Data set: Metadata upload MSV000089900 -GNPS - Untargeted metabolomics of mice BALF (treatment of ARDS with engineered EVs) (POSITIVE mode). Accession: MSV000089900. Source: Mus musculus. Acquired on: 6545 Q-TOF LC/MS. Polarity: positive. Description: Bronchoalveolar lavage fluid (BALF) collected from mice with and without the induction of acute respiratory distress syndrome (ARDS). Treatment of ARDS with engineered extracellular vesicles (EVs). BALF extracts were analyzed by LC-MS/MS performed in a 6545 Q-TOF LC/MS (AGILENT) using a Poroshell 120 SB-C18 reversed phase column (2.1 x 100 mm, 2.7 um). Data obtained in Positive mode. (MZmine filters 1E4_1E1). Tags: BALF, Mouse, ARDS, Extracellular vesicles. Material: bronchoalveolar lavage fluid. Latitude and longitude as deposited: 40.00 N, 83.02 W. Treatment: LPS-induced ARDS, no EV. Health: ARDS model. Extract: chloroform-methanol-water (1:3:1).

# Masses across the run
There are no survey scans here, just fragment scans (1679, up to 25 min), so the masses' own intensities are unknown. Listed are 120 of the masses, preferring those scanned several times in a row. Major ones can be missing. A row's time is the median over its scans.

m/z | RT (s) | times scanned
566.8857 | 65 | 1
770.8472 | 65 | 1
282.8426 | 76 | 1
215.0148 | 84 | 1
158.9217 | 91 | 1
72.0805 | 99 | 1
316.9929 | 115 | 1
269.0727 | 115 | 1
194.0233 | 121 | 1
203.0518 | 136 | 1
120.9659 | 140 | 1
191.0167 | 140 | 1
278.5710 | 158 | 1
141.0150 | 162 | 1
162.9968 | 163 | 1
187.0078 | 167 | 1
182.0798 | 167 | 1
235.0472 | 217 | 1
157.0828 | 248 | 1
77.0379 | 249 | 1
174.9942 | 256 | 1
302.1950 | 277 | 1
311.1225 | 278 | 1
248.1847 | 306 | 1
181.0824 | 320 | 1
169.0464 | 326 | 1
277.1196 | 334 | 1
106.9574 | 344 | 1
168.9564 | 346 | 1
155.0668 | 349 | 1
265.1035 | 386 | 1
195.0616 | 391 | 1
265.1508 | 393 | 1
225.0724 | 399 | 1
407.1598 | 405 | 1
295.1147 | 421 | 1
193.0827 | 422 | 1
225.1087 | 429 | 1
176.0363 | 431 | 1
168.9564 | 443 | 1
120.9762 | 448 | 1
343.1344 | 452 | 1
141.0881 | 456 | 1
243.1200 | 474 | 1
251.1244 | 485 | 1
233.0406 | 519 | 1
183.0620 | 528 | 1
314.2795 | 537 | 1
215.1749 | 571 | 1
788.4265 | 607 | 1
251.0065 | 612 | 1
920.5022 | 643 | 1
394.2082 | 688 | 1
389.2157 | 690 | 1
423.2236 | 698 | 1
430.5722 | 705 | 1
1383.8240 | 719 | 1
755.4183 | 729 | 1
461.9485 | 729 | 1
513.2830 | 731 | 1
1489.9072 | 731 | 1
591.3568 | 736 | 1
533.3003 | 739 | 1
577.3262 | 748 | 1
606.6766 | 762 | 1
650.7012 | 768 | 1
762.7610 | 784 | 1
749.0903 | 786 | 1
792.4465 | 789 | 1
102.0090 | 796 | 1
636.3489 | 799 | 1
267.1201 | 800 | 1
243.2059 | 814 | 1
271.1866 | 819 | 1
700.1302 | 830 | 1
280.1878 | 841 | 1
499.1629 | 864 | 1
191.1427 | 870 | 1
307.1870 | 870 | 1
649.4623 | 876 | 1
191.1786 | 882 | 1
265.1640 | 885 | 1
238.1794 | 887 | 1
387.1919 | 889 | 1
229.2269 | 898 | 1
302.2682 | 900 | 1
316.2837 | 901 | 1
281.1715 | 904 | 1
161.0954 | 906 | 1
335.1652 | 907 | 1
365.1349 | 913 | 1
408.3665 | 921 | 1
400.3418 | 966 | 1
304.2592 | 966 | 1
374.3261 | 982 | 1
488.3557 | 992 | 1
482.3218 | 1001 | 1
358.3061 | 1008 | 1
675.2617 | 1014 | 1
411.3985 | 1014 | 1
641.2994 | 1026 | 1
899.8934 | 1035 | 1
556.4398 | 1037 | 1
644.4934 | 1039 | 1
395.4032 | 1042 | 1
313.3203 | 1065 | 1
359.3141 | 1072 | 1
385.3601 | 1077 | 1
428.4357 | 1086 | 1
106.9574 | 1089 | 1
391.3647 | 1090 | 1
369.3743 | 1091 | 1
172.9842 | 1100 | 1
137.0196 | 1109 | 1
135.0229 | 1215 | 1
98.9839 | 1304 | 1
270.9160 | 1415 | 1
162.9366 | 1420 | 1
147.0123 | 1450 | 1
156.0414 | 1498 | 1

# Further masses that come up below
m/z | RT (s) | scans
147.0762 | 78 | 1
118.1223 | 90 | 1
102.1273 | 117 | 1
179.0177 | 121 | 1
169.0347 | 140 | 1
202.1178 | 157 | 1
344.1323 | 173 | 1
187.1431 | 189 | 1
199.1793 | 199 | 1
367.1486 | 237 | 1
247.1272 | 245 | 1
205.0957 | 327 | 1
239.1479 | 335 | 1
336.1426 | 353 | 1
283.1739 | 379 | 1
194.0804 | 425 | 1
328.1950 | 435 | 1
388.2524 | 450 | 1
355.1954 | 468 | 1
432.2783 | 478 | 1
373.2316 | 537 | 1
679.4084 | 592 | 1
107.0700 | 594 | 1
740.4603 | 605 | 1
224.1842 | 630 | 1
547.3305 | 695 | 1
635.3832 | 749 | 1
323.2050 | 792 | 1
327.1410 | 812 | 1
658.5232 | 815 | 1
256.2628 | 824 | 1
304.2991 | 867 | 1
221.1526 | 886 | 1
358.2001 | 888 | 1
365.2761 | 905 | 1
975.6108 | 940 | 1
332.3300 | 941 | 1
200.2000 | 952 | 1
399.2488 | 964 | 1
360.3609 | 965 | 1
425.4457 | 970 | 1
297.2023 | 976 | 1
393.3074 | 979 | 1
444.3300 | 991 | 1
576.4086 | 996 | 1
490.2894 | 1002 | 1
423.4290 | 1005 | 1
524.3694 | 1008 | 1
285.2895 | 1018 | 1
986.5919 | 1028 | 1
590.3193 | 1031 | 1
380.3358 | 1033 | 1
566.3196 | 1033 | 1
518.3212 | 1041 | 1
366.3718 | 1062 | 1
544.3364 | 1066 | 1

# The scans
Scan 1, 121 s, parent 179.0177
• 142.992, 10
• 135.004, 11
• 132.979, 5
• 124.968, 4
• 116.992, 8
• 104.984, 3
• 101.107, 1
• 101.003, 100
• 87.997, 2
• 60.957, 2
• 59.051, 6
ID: [2M+Na]+ of C2H6OS, probably Dimethyl sulfoxide, C[S+](C)[O-]. This ion alone may not settle the call. (p = 0.73).
Peaks: 59.051 C3H7O+; 101.003 C2H6NaOS+ (loss of C2H6OS)

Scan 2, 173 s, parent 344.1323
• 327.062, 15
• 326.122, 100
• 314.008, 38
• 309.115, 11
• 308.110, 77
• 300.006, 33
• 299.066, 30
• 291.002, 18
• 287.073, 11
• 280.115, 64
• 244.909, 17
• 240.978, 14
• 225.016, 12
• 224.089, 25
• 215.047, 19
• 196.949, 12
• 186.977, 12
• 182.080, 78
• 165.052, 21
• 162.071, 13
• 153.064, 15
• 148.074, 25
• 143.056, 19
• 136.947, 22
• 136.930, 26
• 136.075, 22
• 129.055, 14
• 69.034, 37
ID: [M+H]+ of C15H21NO8; probably N-Fructosyl tyrosine, O=C(O)C(Cc1ccc(O)cc1)NCC1(O)OC(CO)C(O)C1O or a near isomer. (p = 0.81). Class: Carboxylic acids and derivatives. A better scan would help confirm this.
Peaks: 69.034 C4H5O+; 129.055 C6H9O3+; 136.075 C8H10NO+; 148.074 C9H10NO+; 165.052 C9H9O3+; 182.080 C9H12NO3+; 280.115 C14H18NO5+ (loss of CH2O2 + H2O); 287.073 C12H15O8+ (loss of C3H7N); 308.110 C15H18NO6+ (loss of 2 H2O); 326.122 C15H20NO7+ (loss of H2O)
Structure candidates for C15H21NO8 [M+H]+, most likely first: N-Fructosyl tyrosine, O=C(O)C(Cc1ccc(O)cc1)NCC1(O)OC(CO)C(O)C1O, p=0.24; N-(1-deoxy-fructopyranos-1-yl)-tyrosine betaine, O=C(O)C(Cc1ccc(O)cc1)NCC1(O)OCC(O)C(O)C1O, p=0.14; O=C(O)C(Cc1ccc(O)cc1)NCC(=O)C(O)C(O)C(O)CO, p=0.03; other, p=0.59

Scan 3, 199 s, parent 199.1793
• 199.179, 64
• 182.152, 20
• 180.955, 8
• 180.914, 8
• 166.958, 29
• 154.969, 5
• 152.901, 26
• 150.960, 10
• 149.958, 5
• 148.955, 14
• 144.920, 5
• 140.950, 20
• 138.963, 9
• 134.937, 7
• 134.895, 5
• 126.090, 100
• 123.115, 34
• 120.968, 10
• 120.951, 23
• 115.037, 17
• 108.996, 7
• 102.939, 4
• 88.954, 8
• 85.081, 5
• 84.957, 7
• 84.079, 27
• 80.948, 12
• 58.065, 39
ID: Tentatively N-(2,2,6,6-tetramethylpiperidin-4-yl)acetamide, CC(=O)NC1CC(C)(C)NC(C)(C)C1 (C11H22N2O, [M+H]+). (p = 0.52). Class: Piperidines.
Peaks: 58.065 C3H8N+; 84.079 C5H10N+; 123.115 C9H15+ (loss of C2H8N2O); 126.090 C7H12NO+ (loss of C4H11N); 182.152 C11H20NO+ (loss of NH3); 199.179 C11H23N2O+ precursor
Structure candidates for C11H22N2O [M+H]+, most likely first: N-(2,2,6,6-tetramethylpiperidin-4-yl)acetamide, CC(=O)NC1CC(C)(C)NC(C)(C)C1, p=0.52; other, p=0.48

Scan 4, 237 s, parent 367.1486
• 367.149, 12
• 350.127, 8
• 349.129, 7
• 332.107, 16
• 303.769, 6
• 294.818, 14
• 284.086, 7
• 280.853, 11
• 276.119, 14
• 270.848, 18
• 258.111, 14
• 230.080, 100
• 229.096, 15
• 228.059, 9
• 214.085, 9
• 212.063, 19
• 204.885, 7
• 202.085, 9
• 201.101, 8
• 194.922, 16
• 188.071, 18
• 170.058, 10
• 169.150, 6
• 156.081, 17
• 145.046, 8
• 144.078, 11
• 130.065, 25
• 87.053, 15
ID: [M+H]+ of C17H22N2O7; a weak lead is Tryptophan 2-C-mannoside, NC(Cc1c(C2OC(CO)C(O)C(O)C2O)[nH]c2ccccc12)C(=O)O or something close to it. A better scan would help confirm this. (p = 0.61).
Peaks: 130.065 C9H8N+; 156.081 C11H10N+; 188.071 C11H10NO2+; 201.101 C12H13N2O+; 202.085 C12H12NO2+; 214.085 C13H12NO2+; 229.096 C13H13N2O2+; 230.080 C13H12NO3+; 258.111 C15H16NO3+; 367.149 C17H23N2O7+ precursor
Structure candidates for C17H22N2O7 [M+H]+, most likely first: Tryptophan 2-C-mannoside, NC(Cc1c(C2OC(CO)C(O)C(O)C2O)[nH]c2ccccc12)C(=O)O, p=0.44; O=C(O)C1Cc2c([nH]c3ccccc23)C(C(O)C(O)C(O)C(O)CO)N1, p=0.10; 1-beta-D-Glucopyranosyl-L-tryptophan, NC(Cc1cn(C2OC(CO)C(O)C(O)C2O)c2ccccc12)C(=O)O, p=0.03; other, p=0.43

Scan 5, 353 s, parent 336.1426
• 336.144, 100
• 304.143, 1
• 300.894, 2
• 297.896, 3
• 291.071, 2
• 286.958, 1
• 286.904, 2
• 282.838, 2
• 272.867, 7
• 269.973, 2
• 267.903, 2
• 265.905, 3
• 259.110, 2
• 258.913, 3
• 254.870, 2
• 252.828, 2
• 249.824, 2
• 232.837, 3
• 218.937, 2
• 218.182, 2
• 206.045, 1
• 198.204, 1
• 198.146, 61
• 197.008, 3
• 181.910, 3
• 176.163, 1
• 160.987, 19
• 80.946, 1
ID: Tentatively CCCCOCC(O)C[N+](C)(C)CC(O)CS(=O)(=O)[O-] (C12H27NO6S, [M+Na]+). A better scan would help confirm this. (p = 0.55).
Peaks: 160.987 C3H6NaO4S+; 198.146 C9H21NNaO2+; 336.144 C12H27NNaO6S+ precursor
Structure candidates for C12H27NO6S [M+Na]+, most likely first: CCCCOCC(O)C[N+](C)(C)CC(O)CS(=O)(=O)[O-], p=0.55; other, p=0.45

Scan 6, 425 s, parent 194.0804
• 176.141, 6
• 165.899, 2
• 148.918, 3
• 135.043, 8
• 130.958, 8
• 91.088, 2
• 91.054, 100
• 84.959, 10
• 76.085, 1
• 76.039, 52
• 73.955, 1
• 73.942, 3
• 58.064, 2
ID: [M+H]+ of C10H11NO3: Phenylacetylglycine, O=C(O)CNC(=O)Cc1ccccc1. (p = 0.91). Class: Carboxylic acids and derivatives.
Peaks: 76.039 C2H6NO2+; 91.054 C7H7+ benzyl/tropylium; 135.043 C8H7O2+ (loss of C2H5NO)
Structure candidates for C10H11NO3 [M+H]+, most likely first: Phenylacetylglycine, O=C(O)CNC(=O)Cc1ccccc1, p=0.91; other, p=0.09

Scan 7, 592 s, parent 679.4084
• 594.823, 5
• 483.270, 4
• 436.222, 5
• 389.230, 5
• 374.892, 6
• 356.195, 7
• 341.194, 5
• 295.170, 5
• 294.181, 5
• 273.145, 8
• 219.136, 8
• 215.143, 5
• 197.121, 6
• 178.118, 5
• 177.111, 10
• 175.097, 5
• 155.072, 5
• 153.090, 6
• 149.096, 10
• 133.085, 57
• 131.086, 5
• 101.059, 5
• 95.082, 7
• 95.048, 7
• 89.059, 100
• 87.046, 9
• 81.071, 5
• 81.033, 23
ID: [M+H]+ of C30H62O16, probably HO-PEG15-OH, OCCOCCOCCOCCOCCOCCOCCOCCOCCOCCOCCOCCOCCOCCOCCO. A better scan would help confirm this. (p = 0.84).
Peaks: 81.033 C5H5O+; 81.071 C6H9+; 87.046 C4H7O2+; 89.059 C4H9O2+ (piece *CCOCCO); 95.048 C6H7O+; 101.059 C5H9O2+; 131.086 C10H11+; 133.085 C6H13O3+ (piece *CCOCCOCCO); 149.096 C10H13O+; 153.090 C9H13O2+; 175.097 C8H15O4+; 177.111 C8H17O4+ (piece *CCOCCOCCOCCO); 215.143 C15H19O+; 219.136 C14H19O2+; 273.145 C17H21O3+; 295.170 C20H23O2+; 341.194 C18H29O6+
Structure candidates for C30H62O16 [M+H]+, most likely first: HO-PEG15-OH, OCCOCCOCCOCCOCCOCCOCCOCCOCCOCCOCCOCCOCCOCCOCCO, p=0.84; other, p=0.16

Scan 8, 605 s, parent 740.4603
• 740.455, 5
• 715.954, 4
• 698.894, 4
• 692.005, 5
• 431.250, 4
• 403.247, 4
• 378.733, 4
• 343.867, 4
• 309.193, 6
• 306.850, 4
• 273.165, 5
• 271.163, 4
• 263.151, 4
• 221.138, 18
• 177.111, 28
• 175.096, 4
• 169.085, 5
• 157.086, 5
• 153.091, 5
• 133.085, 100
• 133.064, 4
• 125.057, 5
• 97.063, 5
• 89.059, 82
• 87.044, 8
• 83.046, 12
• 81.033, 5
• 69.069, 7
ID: [M+NH4]+ of C32H66O17, probably HO-PEG16-OH, OCCOCCOCCOCCOCCOCCOCCOCCOCCOCCOCCOCCOCCOCCOCCOCCO. (p = 0.79).
Peaks: 69.069 C5H9+; 81.033 C5H5O+; 87.044 C4H7O2+; 89.059 C4H9O2+ (piece *CCOCCO); 97.063 C6H9O+; 133.085 C6H13O3+ (piece *CCOCCOCCO); 153.091 C9H13O2+; 157.086 C8H13O3+; 169.085 C9H13O3+; 177.111 C8H17O4+ (piece *CCOCCOCCOCCO); 221.138 C10H21O5+ (piece *CCOCCOCCOCCOCCO); 273.165 C21H21+; 431.250 C18H39O11+; 740.455 C32H70NO17+ precursor
Structure candidates for C32H66O17 [M+NH4]+, most likely first: HO-PEG16-OH, OCCOCCOCCOCCOCCOCCOCCOCCOCCOCCOCCOCCOCCOCCOCCOCCO, p=0.79; other, p=0.21

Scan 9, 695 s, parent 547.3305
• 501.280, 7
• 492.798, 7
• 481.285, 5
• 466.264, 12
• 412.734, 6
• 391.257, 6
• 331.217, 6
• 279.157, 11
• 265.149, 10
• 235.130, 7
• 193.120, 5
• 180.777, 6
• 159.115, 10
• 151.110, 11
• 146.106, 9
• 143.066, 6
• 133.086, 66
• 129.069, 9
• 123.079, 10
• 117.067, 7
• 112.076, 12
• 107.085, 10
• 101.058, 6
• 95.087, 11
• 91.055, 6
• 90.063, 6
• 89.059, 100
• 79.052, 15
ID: [M+H]+ of C24H50O13, probably dodecaethylene glycol, OCCOCCOCCOCCOCCOCCOCCOCCOCCOCCOCCOCCO. A better scan would help confirm this. (p = 0.77).
Peaks: 89.059 C4H9O2+ (piece *CCOCCO); 91.055 C7H7+; 95.087 C7H11+; 101.058 C5H9O2+; 107.085 C8H11+; 123.079 C8H11O+; 129.069 C10H9+; 133.086 C6H13O3+ (piece *CCOCCOCCO); 151.110 C10H15O+; 159.115 C12H15+; 193.120 C12H17O2+; 235.130 C14H19O3+; 279.157 C16H23O4+
Structure candidates for C24H50O13 [M+H]+, most likely first: dodecaethylene glycol, OCCOCCOCCOCCOCCOCCOCCOCCOCCOCCOCCOCCO, p=0.77; OCCOCCOCCOCCOCCOCCCCOCCOCCOCCOCCOCCOO, p=0.06; other, p=0.17

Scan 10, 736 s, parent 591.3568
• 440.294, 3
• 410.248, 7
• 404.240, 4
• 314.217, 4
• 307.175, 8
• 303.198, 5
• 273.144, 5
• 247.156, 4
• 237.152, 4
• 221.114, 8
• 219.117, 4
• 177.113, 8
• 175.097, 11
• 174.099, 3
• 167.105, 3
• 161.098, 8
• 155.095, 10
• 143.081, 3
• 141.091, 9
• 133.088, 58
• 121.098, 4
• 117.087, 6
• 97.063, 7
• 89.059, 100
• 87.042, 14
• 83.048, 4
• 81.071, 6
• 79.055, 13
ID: [M+H]+ of C26H54O14, probably HO-PEG13-OH, OCCOCCOCCOCCOCCOCCOCCOCCOCCOCCOCCOCCOCCO. (p = 0.85). Class: Organooxygen compounds.
Peaks: 79.055 C6H7+; 81.071 C6H9+; 83.048 C5H7O+; 89.059 C4H9O2+ (piece *CCOCCO); 97.063 C6H9O+; 141.091 C8H13O2+; 175.097 C8H15O4+; 177.113 C8H17O4+ (piece *CCOCCOCCOCCO); 219.117 C17H15+; 221.114 C13H17O3+; 303.198 C19H27O3+; 307.175 C14H27O7+
Structure candidates for C26H54O14 [M+H]+, most likely first: HO-PEG13-OH, OCCOCCOCCOCCOCCOCCOCCOCCOCCOCCOCCOCCOCCO, p=0.85; other, p=0.15

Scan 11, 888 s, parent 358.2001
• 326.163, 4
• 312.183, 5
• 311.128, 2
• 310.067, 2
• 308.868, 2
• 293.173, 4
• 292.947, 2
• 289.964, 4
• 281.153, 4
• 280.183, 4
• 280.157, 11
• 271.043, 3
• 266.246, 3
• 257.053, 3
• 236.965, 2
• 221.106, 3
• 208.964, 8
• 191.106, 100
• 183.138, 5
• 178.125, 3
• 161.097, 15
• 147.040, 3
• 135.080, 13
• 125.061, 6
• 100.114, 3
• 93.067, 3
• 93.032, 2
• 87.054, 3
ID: Tentatively Bisphenol A diglycidyl ether, CC(C)(c1ccc(OCC2CO2)cc1)c1ccc(OCC2CO2)cc1 (C21H24O4, [M+NH4]+). (p = 0.68). Class: Benzene and substituted derivatives.
Peaks: 135.080 C9H11O+; 161.097 C11H13O+; 183.138 C11H19O2+; 191.106 C12H15O2+
Structure candidates for C21H24O4 [M+NH4]+, most likely first: Bisphenol A diglycidyl ether, CC(C)(c1ccc(OCC2CO2)cc1)c1ccc(OCC2CO2)cc1, p=0.68; CC(C)(c1ccc(OCC2CO2)cc1)c1ccc(OC2COC2)cc1, p=0.04; CC1(Oc2ccc(C(C)(C)c3ccc(OC4(C)CO4)cc3)cc2)CO1, p=0.03; other, p=0.25

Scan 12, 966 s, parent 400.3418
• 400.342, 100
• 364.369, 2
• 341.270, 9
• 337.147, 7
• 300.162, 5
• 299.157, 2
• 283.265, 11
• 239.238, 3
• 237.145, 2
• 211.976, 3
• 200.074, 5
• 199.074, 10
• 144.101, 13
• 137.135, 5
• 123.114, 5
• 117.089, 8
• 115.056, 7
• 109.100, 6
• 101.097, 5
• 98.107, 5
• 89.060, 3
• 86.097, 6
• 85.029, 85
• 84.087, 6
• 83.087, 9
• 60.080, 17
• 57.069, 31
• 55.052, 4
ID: acylcarnitine; CAR 16:0; C23H45NO4; [M+H]+.
Peaks: 55.052 C4H7+; 57.069 C4H9+; 60.080 C3H10N+; 83.087 C6H11+; 85.029 C4H5O2+; 86.097 C5H12N+; 101.097 C6H13O+; 109.100 C8H13+; 144.101 C7H14NO2+; 283.265 C18H35O2+; 341.270 C20H37O4+ (loss of C3H9N); 400.342 C23H46NO4+ precursor

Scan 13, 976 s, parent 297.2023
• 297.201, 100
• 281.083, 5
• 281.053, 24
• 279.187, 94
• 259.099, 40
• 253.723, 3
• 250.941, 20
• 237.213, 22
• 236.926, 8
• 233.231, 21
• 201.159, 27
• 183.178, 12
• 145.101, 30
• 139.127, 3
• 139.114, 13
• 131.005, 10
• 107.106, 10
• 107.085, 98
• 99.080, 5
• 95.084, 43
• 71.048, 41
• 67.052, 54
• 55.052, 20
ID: Likely the lipid MG 12:0 (C15H30O4, [M+Na]+). This ion alone may not settle the call. (p = 0.78).
Peaks: 71.048 C4H7O+; 99.080 C6H11O+; 107.085 C8H11+; 145.101 C11H13+; 297.201 C15H30NaO4+ precursor

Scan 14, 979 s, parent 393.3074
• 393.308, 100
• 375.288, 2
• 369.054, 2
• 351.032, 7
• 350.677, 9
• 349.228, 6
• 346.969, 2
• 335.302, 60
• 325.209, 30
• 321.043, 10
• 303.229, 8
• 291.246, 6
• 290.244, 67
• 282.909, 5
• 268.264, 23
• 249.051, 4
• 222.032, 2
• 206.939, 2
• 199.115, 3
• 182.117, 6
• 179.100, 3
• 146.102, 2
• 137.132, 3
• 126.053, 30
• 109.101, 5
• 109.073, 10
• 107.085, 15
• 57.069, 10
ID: [M+Na]+ of C21H42N2O3; a weak lead is Myristamidopropyl betaine, CCCCCCCCCCCCCC(=O)NCCC[N+](C)(C)CC(=O)[O-] or something close to it. (p = 0.68). Class: Carboxylic acids and derivatives. A better scan would help confirm this.
Peaks: 57.069 C4H9+; 107.085 C8H11+; 109.073 C4H10N2Na+; 109.101 C8H13+; 137.132 C10H17+; 182.117 C10H16NO2+; 268.264 C17H34NO+; 303.229 C18H32NaO2+ (loss of C3H10N2O); 393.308 C21H42N2NaO3+ precursor

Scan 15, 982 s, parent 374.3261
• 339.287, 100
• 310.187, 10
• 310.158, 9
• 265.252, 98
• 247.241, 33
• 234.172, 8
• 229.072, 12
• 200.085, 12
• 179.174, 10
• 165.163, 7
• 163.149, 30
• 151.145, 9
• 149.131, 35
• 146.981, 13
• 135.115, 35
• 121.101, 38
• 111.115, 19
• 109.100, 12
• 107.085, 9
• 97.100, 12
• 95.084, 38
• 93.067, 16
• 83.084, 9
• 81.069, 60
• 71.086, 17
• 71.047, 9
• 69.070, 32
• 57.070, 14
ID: [M+NH4]+ of C21H40O4. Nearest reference: MG 18:1; the fit is partial. Belongs to monoacylglycerol.
Peaks: 71.086 C5H11+; 81.069 C6H9+; 83.084 C6H11+; 95.084 C7H11+; 97.100 C7H13+; 107.085 C8H11+; 109.100 C8H13+; 111.115 C8H15+; 121.101 C9H13+; 135.115 C10H15+; 149.131 C11H17+; 163.149 C12H19+; 165.163 C12H21+; 247.241 C18H31+; 265.252 C18H33O+; 339.287 C21H39O3+ (loss of H2O + NH3)

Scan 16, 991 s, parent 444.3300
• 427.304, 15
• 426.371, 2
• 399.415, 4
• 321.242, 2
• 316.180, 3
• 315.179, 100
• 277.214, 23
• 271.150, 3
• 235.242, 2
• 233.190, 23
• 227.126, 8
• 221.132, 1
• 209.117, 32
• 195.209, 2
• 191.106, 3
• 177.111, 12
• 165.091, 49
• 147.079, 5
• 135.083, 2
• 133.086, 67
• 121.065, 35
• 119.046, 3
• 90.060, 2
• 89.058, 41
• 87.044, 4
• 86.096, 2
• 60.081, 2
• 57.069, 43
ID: [M+NH4]+ of C24H42O6, probably CC(C)(C)CC(C)(C)c1ccc(OCCOCCOCCOCCOCCO)cc1. (p = 0.77). Class: Benzene and substituted derivatives.
Peaks: 57.069 C4H9+ (piece *C(C)(C)C); 87.044 C4H7O2+; 121.065 C8H9O+; 147.079 C10H11O+; 165.091 C10H13O2+; 209.117 C12H17O3+; 227.126 C12H19O4+; 233.190 C16H25O+ (piece *CCOc1ccc(C(C)(C)CC(C)(C)C)cc1); 315.179 C16H27O6+ (piece *c1ccc(OCCOCCOCCOCCOCCO)cc1); 427.304 C24H43O6+ (loss of NH3)
Structure candidates for C24H42O6 [M+NH4]+, most likely first: CC(C)(C)CC(C)(C)c1ccc(OCCOCCOCCOCCOCCO)cc1, p=0.77; other, p=0.23

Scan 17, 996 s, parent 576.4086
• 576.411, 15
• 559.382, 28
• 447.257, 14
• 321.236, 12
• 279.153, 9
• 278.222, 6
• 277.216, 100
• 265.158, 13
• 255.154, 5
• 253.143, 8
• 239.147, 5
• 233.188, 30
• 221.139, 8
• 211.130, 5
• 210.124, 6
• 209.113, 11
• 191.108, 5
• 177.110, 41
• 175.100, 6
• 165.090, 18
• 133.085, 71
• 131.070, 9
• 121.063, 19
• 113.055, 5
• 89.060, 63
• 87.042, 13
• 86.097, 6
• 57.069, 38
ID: Tentatively Anapoe-X-114, CC(C)(C)CC(C)(C)c1ccc(OCCOCCOCCOCCOCCOCCOCCOCCO)cc1 (C30H54O9, [M+NH4]+). (p = 0.52).
Peaks: 57.069 C4H9+; 87.042 C4H7O2+; 89.060 C4H9O2+; 121.063 C8H9O+; 131.070 C6H11O3+; 133.085 C6H13O3+; 165.090 C10H13O2+; 177.110 C8H17O4+; 191.108 C12H15O2+; 211.130 C12H19O3+; 221.139 C10H21O5+; 233.188 C16H25O+; 239.147 C10H23O6+; 253.143 C14H21O4+; 265.158 C19H21O+; 277.216 C18H29O2+; 447.257 C22H39O9+; 559.382 C30H55O9+ (loss of NH3); 576.411 C30H58NO9+ precursor
Structure candidates for C30H54O9 [M+NH4]+, most likely first: Anapoe-X-114, CC(C)(C)CC(C)(C)c1ccc(OCCOCCOCCOCCOCCOCCOCCOCCO)cc1, p=0.52; CCCCCCCCc1ccc(OCCOCCOCCOCCOCCOCCOCCOCCO)cc1, p=0.11; other, p=0.37

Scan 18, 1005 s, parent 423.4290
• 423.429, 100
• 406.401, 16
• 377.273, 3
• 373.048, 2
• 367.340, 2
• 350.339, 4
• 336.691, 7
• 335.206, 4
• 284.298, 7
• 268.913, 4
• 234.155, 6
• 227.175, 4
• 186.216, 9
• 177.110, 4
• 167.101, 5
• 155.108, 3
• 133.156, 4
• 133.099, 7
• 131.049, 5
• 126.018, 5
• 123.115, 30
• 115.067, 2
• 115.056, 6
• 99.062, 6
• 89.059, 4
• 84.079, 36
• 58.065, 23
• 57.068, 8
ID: [M+H]+ of C27H54N2O; a weak lead is N-(2,2,6,6-tetramethylpiperidin-4-yl)octadecanamide, CCCCCCCCCCCCCCCCCC(=O)NC1CC(C)(C)NC(C)(C)C1 or something close to it. (p = 0.69). Class: Fatty Acyls. A better scan would help confirm this.
Peaks: 58.065 C3H8N+; 84.079 C5H10N+; 123.115 C9H15+; 133.099 C10H13+; 350.339 C23H44NO+ (loss of C4H11N); 406.401 C27H52NO+ (loss of NH3); 423.429 C27H55N2O+ precursor

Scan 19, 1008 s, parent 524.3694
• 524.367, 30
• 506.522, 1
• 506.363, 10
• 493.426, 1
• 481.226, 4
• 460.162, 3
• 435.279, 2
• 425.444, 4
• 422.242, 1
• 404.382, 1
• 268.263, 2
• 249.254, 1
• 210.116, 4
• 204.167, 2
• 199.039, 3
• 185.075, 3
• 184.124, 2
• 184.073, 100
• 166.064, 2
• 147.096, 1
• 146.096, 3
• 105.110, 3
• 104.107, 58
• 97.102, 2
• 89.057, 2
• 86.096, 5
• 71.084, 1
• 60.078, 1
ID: Fragments are those of a lysophosphatidylcholine. Mass fits LPC 18:0, C26H54NO7P, as [M+H]+.
Peaks: 86.096 C5H12N+; 104.107 C5H14NO+; 506.363 C26H53NO6P+ (loss of H2O); 524.367 C26H55NO7P+ precursor

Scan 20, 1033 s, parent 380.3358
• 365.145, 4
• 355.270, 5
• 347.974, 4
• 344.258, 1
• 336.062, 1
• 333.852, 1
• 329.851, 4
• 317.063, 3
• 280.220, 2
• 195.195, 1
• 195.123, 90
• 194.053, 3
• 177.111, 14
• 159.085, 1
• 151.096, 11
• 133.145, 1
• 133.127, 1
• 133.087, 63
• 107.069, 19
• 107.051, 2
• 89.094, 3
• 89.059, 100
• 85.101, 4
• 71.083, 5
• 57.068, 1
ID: [M+NH4]+ of C20H42O5; a weak lead is 3,6,9,12-Tetraoxatetracosan-1-ol, CCCCCCCCCCCCOCCOCCOCCOCCO or something close to it. (p = 0.68). Class: Organooxygen compounds.
Peaks: 71.083 C5H11+; 107.069 C4H11O3+; 151.096 C6H15O4+; 195.123 C8H19O5+

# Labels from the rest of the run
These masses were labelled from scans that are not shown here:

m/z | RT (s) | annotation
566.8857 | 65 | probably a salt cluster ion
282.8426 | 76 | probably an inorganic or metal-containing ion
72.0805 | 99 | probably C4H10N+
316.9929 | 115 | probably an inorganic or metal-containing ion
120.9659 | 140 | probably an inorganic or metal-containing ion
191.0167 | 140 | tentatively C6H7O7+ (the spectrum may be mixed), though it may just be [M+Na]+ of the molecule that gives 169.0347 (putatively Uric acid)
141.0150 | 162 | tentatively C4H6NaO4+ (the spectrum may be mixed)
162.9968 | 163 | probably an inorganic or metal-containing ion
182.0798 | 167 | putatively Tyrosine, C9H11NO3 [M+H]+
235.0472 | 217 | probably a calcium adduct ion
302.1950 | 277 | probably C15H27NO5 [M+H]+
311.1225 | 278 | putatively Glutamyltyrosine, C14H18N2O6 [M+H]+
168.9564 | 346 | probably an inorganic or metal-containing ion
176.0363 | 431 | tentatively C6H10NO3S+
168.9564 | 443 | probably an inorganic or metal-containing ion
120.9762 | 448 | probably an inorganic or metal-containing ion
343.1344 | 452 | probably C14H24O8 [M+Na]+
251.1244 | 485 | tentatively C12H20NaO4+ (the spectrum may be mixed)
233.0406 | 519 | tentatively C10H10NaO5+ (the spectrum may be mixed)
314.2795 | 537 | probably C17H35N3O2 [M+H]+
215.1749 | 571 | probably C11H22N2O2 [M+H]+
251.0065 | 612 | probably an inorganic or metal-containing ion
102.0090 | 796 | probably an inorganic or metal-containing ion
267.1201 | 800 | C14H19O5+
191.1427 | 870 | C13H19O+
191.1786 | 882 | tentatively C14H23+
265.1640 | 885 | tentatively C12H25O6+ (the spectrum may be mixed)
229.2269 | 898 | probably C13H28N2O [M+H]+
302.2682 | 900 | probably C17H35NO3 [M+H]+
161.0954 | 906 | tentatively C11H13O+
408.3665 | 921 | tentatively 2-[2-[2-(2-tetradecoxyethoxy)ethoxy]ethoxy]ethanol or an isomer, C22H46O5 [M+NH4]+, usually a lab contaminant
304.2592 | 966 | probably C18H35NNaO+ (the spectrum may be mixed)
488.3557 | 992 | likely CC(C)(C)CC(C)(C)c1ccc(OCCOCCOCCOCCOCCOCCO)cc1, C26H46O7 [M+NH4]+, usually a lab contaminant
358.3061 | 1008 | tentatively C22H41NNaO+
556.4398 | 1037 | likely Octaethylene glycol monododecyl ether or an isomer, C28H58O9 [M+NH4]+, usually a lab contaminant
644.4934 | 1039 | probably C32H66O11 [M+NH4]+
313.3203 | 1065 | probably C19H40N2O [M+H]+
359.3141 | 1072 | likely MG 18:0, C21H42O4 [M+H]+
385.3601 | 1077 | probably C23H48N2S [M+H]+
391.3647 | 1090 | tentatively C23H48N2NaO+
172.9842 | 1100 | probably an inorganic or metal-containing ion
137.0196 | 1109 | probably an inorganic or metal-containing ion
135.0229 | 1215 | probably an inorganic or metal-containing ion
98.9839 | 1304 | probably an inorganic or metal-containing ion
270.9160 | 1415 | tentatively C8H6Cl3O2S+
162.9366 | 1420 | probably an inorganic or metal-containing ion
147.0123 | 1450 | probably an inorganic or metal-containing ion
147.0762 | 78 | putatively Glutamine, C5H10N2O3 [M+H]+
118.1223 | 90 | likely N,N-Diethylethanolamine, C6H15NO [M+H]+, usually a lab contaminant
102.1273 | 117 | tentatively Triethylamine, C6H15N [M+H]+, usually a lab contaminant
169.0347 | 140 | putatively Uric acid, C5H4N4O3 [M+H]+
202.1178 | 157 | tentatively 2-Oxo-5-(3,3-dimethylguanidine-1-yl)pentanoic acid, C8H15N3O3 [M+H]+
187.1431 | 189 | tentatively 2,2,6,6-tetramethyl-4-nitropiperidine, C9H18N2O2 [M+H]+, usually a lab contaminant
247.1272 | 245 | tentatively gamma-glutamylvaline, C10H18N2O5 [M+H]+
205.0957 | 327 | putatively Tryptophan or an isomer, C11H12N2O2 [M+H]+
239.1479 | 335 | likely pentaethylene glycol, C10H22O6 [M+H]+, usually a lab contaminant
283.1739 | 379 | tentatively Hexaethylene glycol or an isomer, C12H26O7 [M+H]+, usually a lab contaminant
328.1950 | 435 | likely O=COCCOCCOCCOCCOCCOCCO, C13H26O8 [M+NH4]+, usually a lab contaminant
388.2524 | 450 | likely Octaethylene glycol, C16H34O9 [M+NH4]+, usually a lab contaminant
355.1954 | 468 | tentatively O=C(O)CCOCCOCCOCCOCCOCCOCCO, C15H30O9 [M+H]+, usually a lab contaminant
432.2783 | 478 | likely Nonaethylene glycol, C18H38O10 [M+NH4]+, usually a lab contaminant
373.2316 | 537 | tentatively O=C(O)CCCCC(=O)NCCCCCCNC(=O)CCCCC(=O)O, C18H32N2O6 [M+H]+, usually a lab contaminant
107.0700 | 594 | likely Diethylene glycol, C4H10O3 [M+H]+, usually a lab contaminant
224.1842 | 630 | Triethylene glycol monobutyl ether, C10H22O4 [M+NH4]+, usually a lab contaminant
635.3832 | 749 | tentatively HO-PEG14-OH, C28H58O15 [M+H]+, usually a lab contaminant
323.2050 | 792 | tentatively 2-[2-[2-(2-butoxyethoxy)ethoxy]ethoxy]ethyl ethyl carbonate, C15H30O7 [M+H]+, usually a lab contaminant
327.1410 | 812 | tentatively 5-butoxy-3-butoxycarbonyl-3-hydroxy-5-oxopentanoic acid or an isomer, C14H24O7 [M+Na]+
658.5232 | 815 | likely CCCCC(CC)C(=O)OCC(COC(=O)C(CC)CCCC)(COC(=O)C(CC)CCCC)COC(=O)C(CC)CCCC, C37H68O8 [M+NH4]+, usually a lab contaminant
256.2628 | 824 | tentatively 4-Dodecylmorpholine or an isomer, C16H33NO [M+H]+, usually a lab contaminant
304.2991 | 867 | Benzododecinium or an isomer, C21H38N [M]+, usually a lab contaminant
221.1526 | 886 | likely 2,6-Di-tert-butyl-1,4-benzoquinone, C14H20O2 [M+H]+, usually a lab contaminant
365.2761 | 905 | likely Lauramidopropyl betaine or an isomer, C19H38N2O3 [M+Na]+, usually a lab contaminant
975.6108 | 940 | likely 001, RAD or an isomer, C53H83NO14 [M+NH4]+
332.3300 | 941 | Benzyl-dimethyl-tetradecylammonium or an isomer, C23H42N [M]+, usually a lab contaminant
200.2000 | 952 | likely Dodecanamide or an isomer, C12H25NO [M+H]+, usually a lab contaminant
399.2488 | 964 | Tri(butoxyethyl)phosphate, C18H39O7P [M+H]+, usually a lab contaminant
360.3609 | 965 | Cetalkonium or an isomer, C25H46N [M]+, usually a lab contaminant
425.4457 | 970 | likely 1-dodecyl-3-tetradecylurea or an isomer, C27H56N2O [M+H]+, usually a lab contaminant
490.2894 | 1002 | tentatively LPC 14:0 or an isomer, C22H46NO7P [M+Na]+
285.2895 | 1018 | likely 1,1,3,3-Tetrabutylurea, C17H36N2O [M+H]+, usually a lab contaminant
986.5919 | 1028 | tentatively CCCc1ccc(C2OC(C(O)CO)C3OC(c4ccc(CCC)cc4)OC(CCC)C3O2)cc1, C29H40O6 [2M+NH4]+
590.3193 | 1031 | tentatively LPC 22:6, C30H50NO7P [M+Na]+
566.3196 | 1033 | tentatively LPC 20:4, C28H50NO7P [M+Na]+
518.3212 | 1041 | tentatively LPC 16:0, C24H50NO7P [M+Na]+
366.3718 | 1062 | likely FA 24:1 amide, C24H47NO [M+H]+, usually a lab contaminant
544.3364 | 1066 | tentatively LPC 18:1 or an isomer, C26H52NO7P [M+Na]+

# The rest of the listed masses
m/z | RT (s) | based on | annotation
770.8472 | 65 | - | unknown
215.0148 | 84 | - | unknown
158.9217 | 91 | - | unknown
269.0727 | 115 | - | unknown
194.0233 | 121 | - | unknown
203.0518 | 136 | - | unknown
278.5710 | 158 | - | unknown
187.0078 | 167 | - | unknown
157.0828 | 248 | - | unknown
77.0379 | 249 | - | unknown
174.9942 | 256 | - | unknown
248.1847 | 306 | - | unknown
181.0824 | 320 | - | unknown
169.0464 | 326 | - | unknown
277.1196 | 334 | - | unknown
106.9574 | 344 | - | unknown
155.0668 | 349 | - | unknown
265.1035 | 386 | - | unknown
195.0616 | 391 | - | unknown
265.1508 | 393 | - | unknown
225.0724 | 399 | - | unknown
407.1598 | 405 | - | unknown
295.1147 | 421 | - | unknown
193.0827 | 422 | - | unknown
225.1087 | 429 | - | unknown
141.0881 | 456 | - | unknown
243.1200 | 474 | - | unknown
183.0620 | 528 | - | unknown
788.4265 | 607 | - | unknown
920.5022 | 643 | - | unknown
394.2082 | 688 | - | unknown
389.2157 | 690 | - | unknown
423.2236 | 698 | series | probably a PEG-type polymer or detergent, one of a series with steps of C2H4O
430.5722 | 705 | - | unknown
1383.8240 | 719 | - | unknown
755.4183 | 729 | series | probably a PEG-type polymer or detergent, one of a series with steps of C2H4O
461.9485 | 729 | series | probably a PEG-type polymer or detergent, one of a series with steps of C2H4O
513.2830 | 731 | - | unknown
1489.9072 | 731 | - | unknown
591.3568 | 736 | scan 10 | likely HO-PEG13-OH, C26H54O14 [M+H]+, usually a lab contaminant
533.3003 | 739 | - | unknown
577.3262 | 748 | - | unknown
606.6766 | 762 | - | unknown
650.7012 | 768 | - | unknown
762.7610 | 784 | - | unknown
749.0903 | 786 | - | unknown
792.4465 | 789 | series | probably a PEG-type polymer or detergent, one of a series with steps of C2H4O
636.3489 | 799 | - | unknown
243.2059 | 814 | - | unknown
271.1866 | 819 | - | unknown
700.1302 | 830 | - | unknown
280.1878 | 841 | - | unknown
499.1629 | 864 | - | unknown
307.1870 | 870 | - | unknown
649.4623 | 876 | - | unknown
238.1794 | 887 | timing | probably [M+NH4]+ of the molecule that gives 221.1526 (likely 2,6-Di-tert-butyl-1,4-benzoquinone), usually a lab contaminant
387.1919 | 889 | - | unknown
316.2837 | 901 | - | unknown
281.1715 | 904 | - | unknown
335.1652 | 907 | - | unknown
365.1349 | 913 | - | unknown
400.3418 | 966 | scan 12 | CAR 16:0, C23H45NO4 [M+H]+
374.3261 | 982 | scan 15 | tentatively MG 18:1 or an isomer, C21H40O4 [M+NH4]+
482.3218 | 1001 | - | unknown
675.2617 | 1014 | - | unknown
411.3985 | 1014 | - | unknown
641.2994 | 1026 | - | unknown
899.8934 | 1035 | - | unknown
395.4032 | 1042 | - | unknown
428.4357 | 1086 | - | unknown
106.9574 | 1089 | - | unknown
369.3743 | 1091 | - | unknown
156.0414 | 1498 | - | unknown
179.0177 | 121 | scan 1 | likely Dimethyl sulfoxide, C2H6OS [2M+Na]+, usually a lab contaminant
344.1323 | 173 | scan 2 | likely N-Fructosyl tyrosine or an isomer, C15H21NO8 [M+H]+
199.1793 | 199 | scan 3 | tentatively N-(2,2,6,6-tetramethylpiperidin-4-yl)acetamide, C11H22N2O [M+H]+, usually a lab contaminant
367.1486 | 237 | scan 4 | tentatively Tryptophan 2-C-mannoside or an isomer, C17H22N2O7 [M+H]+
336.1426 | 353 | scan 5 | tentatively CCCCOCC(O)C[N+](C)(C)CC(O)CS(=O)(=O)[O-], C12H27NO6S [M+Na]+
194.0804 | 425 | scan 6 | Phenylacetylglycine, C10H11NO3 [M+H]+
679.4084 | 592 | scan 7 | likely HO-PEG15-OH, C30H62O16 [M+H]+, usually a lab contaminant
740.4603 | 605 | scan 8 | likely HO-PEG16-OH, C32H66O17 [M+NH4]+, usually a lab contaminant
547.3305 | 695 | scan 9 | likely dodecaethylene glycol, C24H50O13 [M+H]+, usually a lab contaminant
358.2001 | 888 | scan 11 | tentatively Bisphenol A diglycidyl ether, C21H24O4 [M+NH4]+, usually a lab contaminant
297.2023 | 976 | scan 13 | likely MG 12:0, C15H30O4 [M+Na]+
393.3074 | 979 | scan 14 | tentatively Myristamidopropyl betaine or an isomer, C21H42N2O3 [M+Na]+, usually a lab contaminant
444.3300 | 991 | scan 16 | likely CC(C)(C)CC(C)(C)c1ccc(OCCOCCOCCOCCOCCO)cc1, C24H42O6 [M+NH4]+, usually a lab contaminant
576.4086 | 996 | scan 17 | tentatively Anapoe-X-114, C30H54O9 [M+NH4]+, usually a lab contaminant
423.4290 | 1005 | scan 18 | tentatively N-(2,2,6,6-tetramethylpiperidin-4-yl)octadecanamide or an isomer, C27H54N2O [M+H]+, usually a lab contaminant
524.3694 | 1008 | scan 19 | LPC 18:0, C26H54NO7P [M+H]+
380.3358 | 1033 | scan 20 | tentatively 3,6,9,12-Tetraoxatetracosan-1-ol or an isomer, C20H42O5 [M+NH4]+, usually a lab contaminant

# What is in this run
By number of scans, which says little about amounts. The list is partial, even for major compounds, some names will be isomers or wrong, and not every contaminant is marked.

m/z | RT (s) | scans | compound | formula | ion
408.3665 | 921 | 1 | tentatively 2-[2-[2-(2-tetradecoxyethoxy)ethoxy]ethoxy]ethanol or an isomer, usually a lab contaminant | C22H46O5 | [M+NH4]+
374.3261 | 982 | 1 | tentatively MG 18:1 or an isomer | C21H40O4 | [M+NH4]+
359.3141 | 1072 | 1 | likely MG 18:0 | C21H42O4 | [M+H]+
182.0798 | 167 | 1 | putatively Tyrosine | C9H11NO3 | [M+H]+
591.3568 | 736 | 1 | likely HO-PEG13-OH, usually a lab contaminant | C26H54O14 | [M+H]+
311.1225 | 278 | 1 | putatively Glutamyltyrosine | C14H18N2O6 | [M+H]+
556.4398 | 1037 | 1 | likely Octaethylene glycol monododecyl ether or an isomer, usually a lab contaminant | C28H58O9 | [M+NH4]+
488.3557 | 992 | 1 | likely CC(C)(C)CC(C)(C)c1ccc(OCCOCCOCCOCCOCCOCCO)cc1, usually a lab contaminant | C26H46O7 | [M+NH4]+
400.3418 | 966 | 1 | CAR 16:0 | C23H45NO4 | [M+H]+
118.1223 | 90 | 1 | likely N,N-Diethylethanolamine, usually a lab contaminant | C6H15NO | [M+H]+
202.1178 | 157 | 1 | tentatively 2-Oxo-5-(3,3-dimethylguanidine-1-yl)pentanoic acid | C8H15N3O3 | [M+H]+
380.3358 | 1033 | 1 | tentatively 3,6,9,12-Tetraoxatetracosan-1-ol or an isomer, usually a lab contaminant | C20H42O5 | [M+NH4]+
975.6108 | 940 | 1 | likely 001, RAD or an isomer | C53H83NO14 | [M+NH4]+
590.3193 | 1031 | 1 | tentatively LPC 22:6 | C30H50NO7P | [M+Na]+
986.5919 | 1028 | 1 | tentatively CCCc1ccc(C2OC(C(O)CO)C3OC(c4ccc(CCC)cc4)OC(CCC)C3O2)cc1 | C29H40O6 | [2M+NH4]+
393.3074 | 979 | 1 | tentatively Myristamidopropyl betaine or an isomer, usually a lab contaminant | C21H42N2O3 | [M+Na]+
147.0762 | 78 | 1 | putatively Glutamine | C5H10N2O3 | [M+H]+
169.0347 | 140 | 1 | putatively Uric acid | C5H4N4O3 | [M+H]+
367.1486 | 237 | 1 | tentatively Tryptophan 2-C-mannoside or an isomer | C17H22N2O7 | [M+H]+
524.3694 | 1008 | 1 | LPC 18:0 | C26H54NO7P | [M+H]+
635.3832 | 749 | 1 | tentatively HO-PEG14-OH, usually a lab contaminant | C28H58O15 | [M+H]+
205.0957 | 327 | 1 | putatively Tryptophan or an isomer | C11H12N2O2 | [M+H]+
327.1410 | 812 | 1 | tentatively 5-butoxy-3-butoxycarbonyl-3-hydroxy-5-oxopentanoic acid or an isomer | C14H24O7 | [M+Na]+
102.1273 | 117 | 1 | tentatively Triethylamine, usually a lab contaminant | C6H15N | [M+H]+
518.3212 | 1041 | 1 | tentatively LPC 16:0 | C24H50NO7P | [M+Na]+
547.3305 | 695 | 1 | likely dodecaethylene glycol, usually a lab contaminant | C24H50O13 | [M+H]+
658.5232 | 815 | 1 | likely CCCCC(CC)C(=O)OCC(COC(=O)C(CC)CCCC)(COC(=O)C(CC)CCCC)COC(=O)C(CC)CCCC, usually a lab contaminant | C37H68O8 | [M+NH4]+
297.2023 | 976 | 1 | likely MG 12:0 | C15H30O4 | [M+Na]+
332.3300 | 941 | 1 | Benzyl-dimethyl-tetradecylammonium or an isomer, usually a lab contaminant | C23H42N | [M]+
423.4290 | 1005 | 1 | tentatively N-(2,2,6,6-tetramethylpiperidin-4-yl)octadecanamide or an isomer, usually a lab contaminant | C27H54N2O | [M+H]+
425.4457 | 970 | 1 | likely 1-dodecyl-3-tetradecylurea or an isomer, usually a lab contaminant | C27H56N2O | [M+H]+
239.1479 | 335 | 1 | likely pentaethylene glycol, usually a lab contaminant | C10H22O6 | [M+H]+
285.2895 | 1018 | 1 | likely 1,1,3,3-Tetrabutylurea, usually a lab contaminant | C17H36N2O | [M+H]+
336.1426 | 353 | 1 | tentatively CCCCOCC(O)C[N+](C)(C)CC(O)CS(=O)(=O)[O-] | C12H27NO6S | [M+Na]+
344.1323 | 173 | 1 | likely N-Fructosyl tyrosine or an isomer | C15H21NO8 | [M+H]+
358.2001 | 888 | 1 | tentatively Bisphenol A diglycidyl ether, usually a lab contaminant | C21H24O4 | [M+NH4]+
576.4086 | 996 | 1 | tentatively Anapoe-X-114, usually a lab contaminant | C30H54O9 | [M+NH4]+
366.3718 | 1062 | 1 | likely FA 24:1 amide, usually a lab contaminant | C24H47NO | [M+H]+
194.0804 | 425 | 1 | Phenylacetylglycine | C10H11NO3 | [M+H]+
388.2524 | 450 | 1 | likely Octaethylene glycol, usually a lab contaminant | C16H34O9 | [M+NH4]+
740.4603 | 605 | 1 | likely HO-PEG16-OH, usually a lab contaminant | C32H66O17 | [M+NH4]+
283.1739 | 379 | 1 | tentatively Hexaethylene glycol or an isomer, usually a lab contaminant | C12H26O7 | [M+H]+
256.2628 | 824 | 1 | tentatively 4-Dodecylmorpholine or an isomer, usually a lab contaminant | C16H33NO | [M+H]+
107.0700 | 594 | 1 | likely Diethylene glycol, usually a lab contaminant | C4H10O3 | [M+H]+
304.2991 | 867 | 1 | Benzododecinium or an isomer, usually a lab contaminant | C21H38N | [M]+
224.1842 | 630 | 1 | Triethylene glycol monobutyl ether, usually a lab contaminant | C10H22O4 | [M+NH4]+
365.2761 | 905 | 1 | likely Lauramidopropyl betaine or an isomer, usually a lab contaminant | C19H38N2O3 | [M+Na]+
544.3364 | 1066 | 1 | tentatively LPC 18:1 or an isomer | C26H52NO7P | [M+Na]+
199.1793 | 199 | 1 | tentatively N-(2,2,6,6-tetramethylpiperidin-4-yl)acetamide, usually a lab contaminant | C11H22N2O | [M+H]+
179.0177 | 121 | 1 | likely Dimethyl sulfoxide, usually a lab contaminant | C2H6OS | [2M+Na]+
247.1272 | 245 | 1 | tentatively gamma-glutamylvaline | C10H18N2O5 | [M+H]+
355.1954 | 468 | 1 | tentatively O=C(O)CCOCCOCCOCCOCCOCCOCCO, usually a lab contaminant | C15H30O9 | [M+H]+
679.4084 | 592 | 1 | likely HO-PEG15-OH, usually a lab contaminant | C30H62O16 | [M+H]+
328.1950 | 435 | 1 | likely O=COCCOCCOCCOCCOCCOCCO, usually a lab contaminant | C13H26O8 | [M+NH4]+
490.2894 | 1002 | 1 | tentatively LPC 14:0 or an isomer | C22H46NO7P | [M+Na]+
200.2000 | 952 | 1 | likely Dodecanamide or an isomer, usually a lab contaminant | C12H25NO | [M+H]+
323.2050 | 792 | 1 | tentatively 2-[2-[2-(2-butoxyethoxy)ethoxy]ethoxy]ethyl ethyl carbonate, usually a lab contaminant | C15H30O7 | [M+H]+
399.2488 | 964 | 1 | Tri(butoxyethyl)phosphate, usually a lab contaminant | C18H39O7P | [M+H]+
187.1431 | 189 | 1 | tentatively 2,2,6,6-tetramethyl-4-nitropiperidine, usually a lab contaminant | C9H18N2O2 | [M+H]+
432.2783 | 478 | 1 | likely Nonaethylene glycol, usually a lab contaminant | C18H38O10 | [M+NH4]+
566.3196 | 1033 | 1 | tentatively LPC 20:4 | C28H50NO7P | [M+Na]+
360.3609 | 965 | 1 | Cetalkonium or an isomer, usually a lab contaminant | C25H46N | [M]+
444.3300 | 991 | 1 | likely CC(C)(C)CC(C)(C)c1ccc(OCCOCCOCCOCCOCCO)cc1, usually a lab contaminant | C24H42O6 | [M+NH4]+
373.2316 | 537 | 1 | tentatively O=C(O)CCCCC(=O)NCCCCCCNC(=O)CCCCC(=O)O, usually a lab contaminant | C18H32N2O6 | [M+H]+
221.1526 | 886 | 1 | likely 2,6-Di-tert-butyl-1,4-benzoquinone, usually a lab contaminant | C14H20O2 | [M+H]+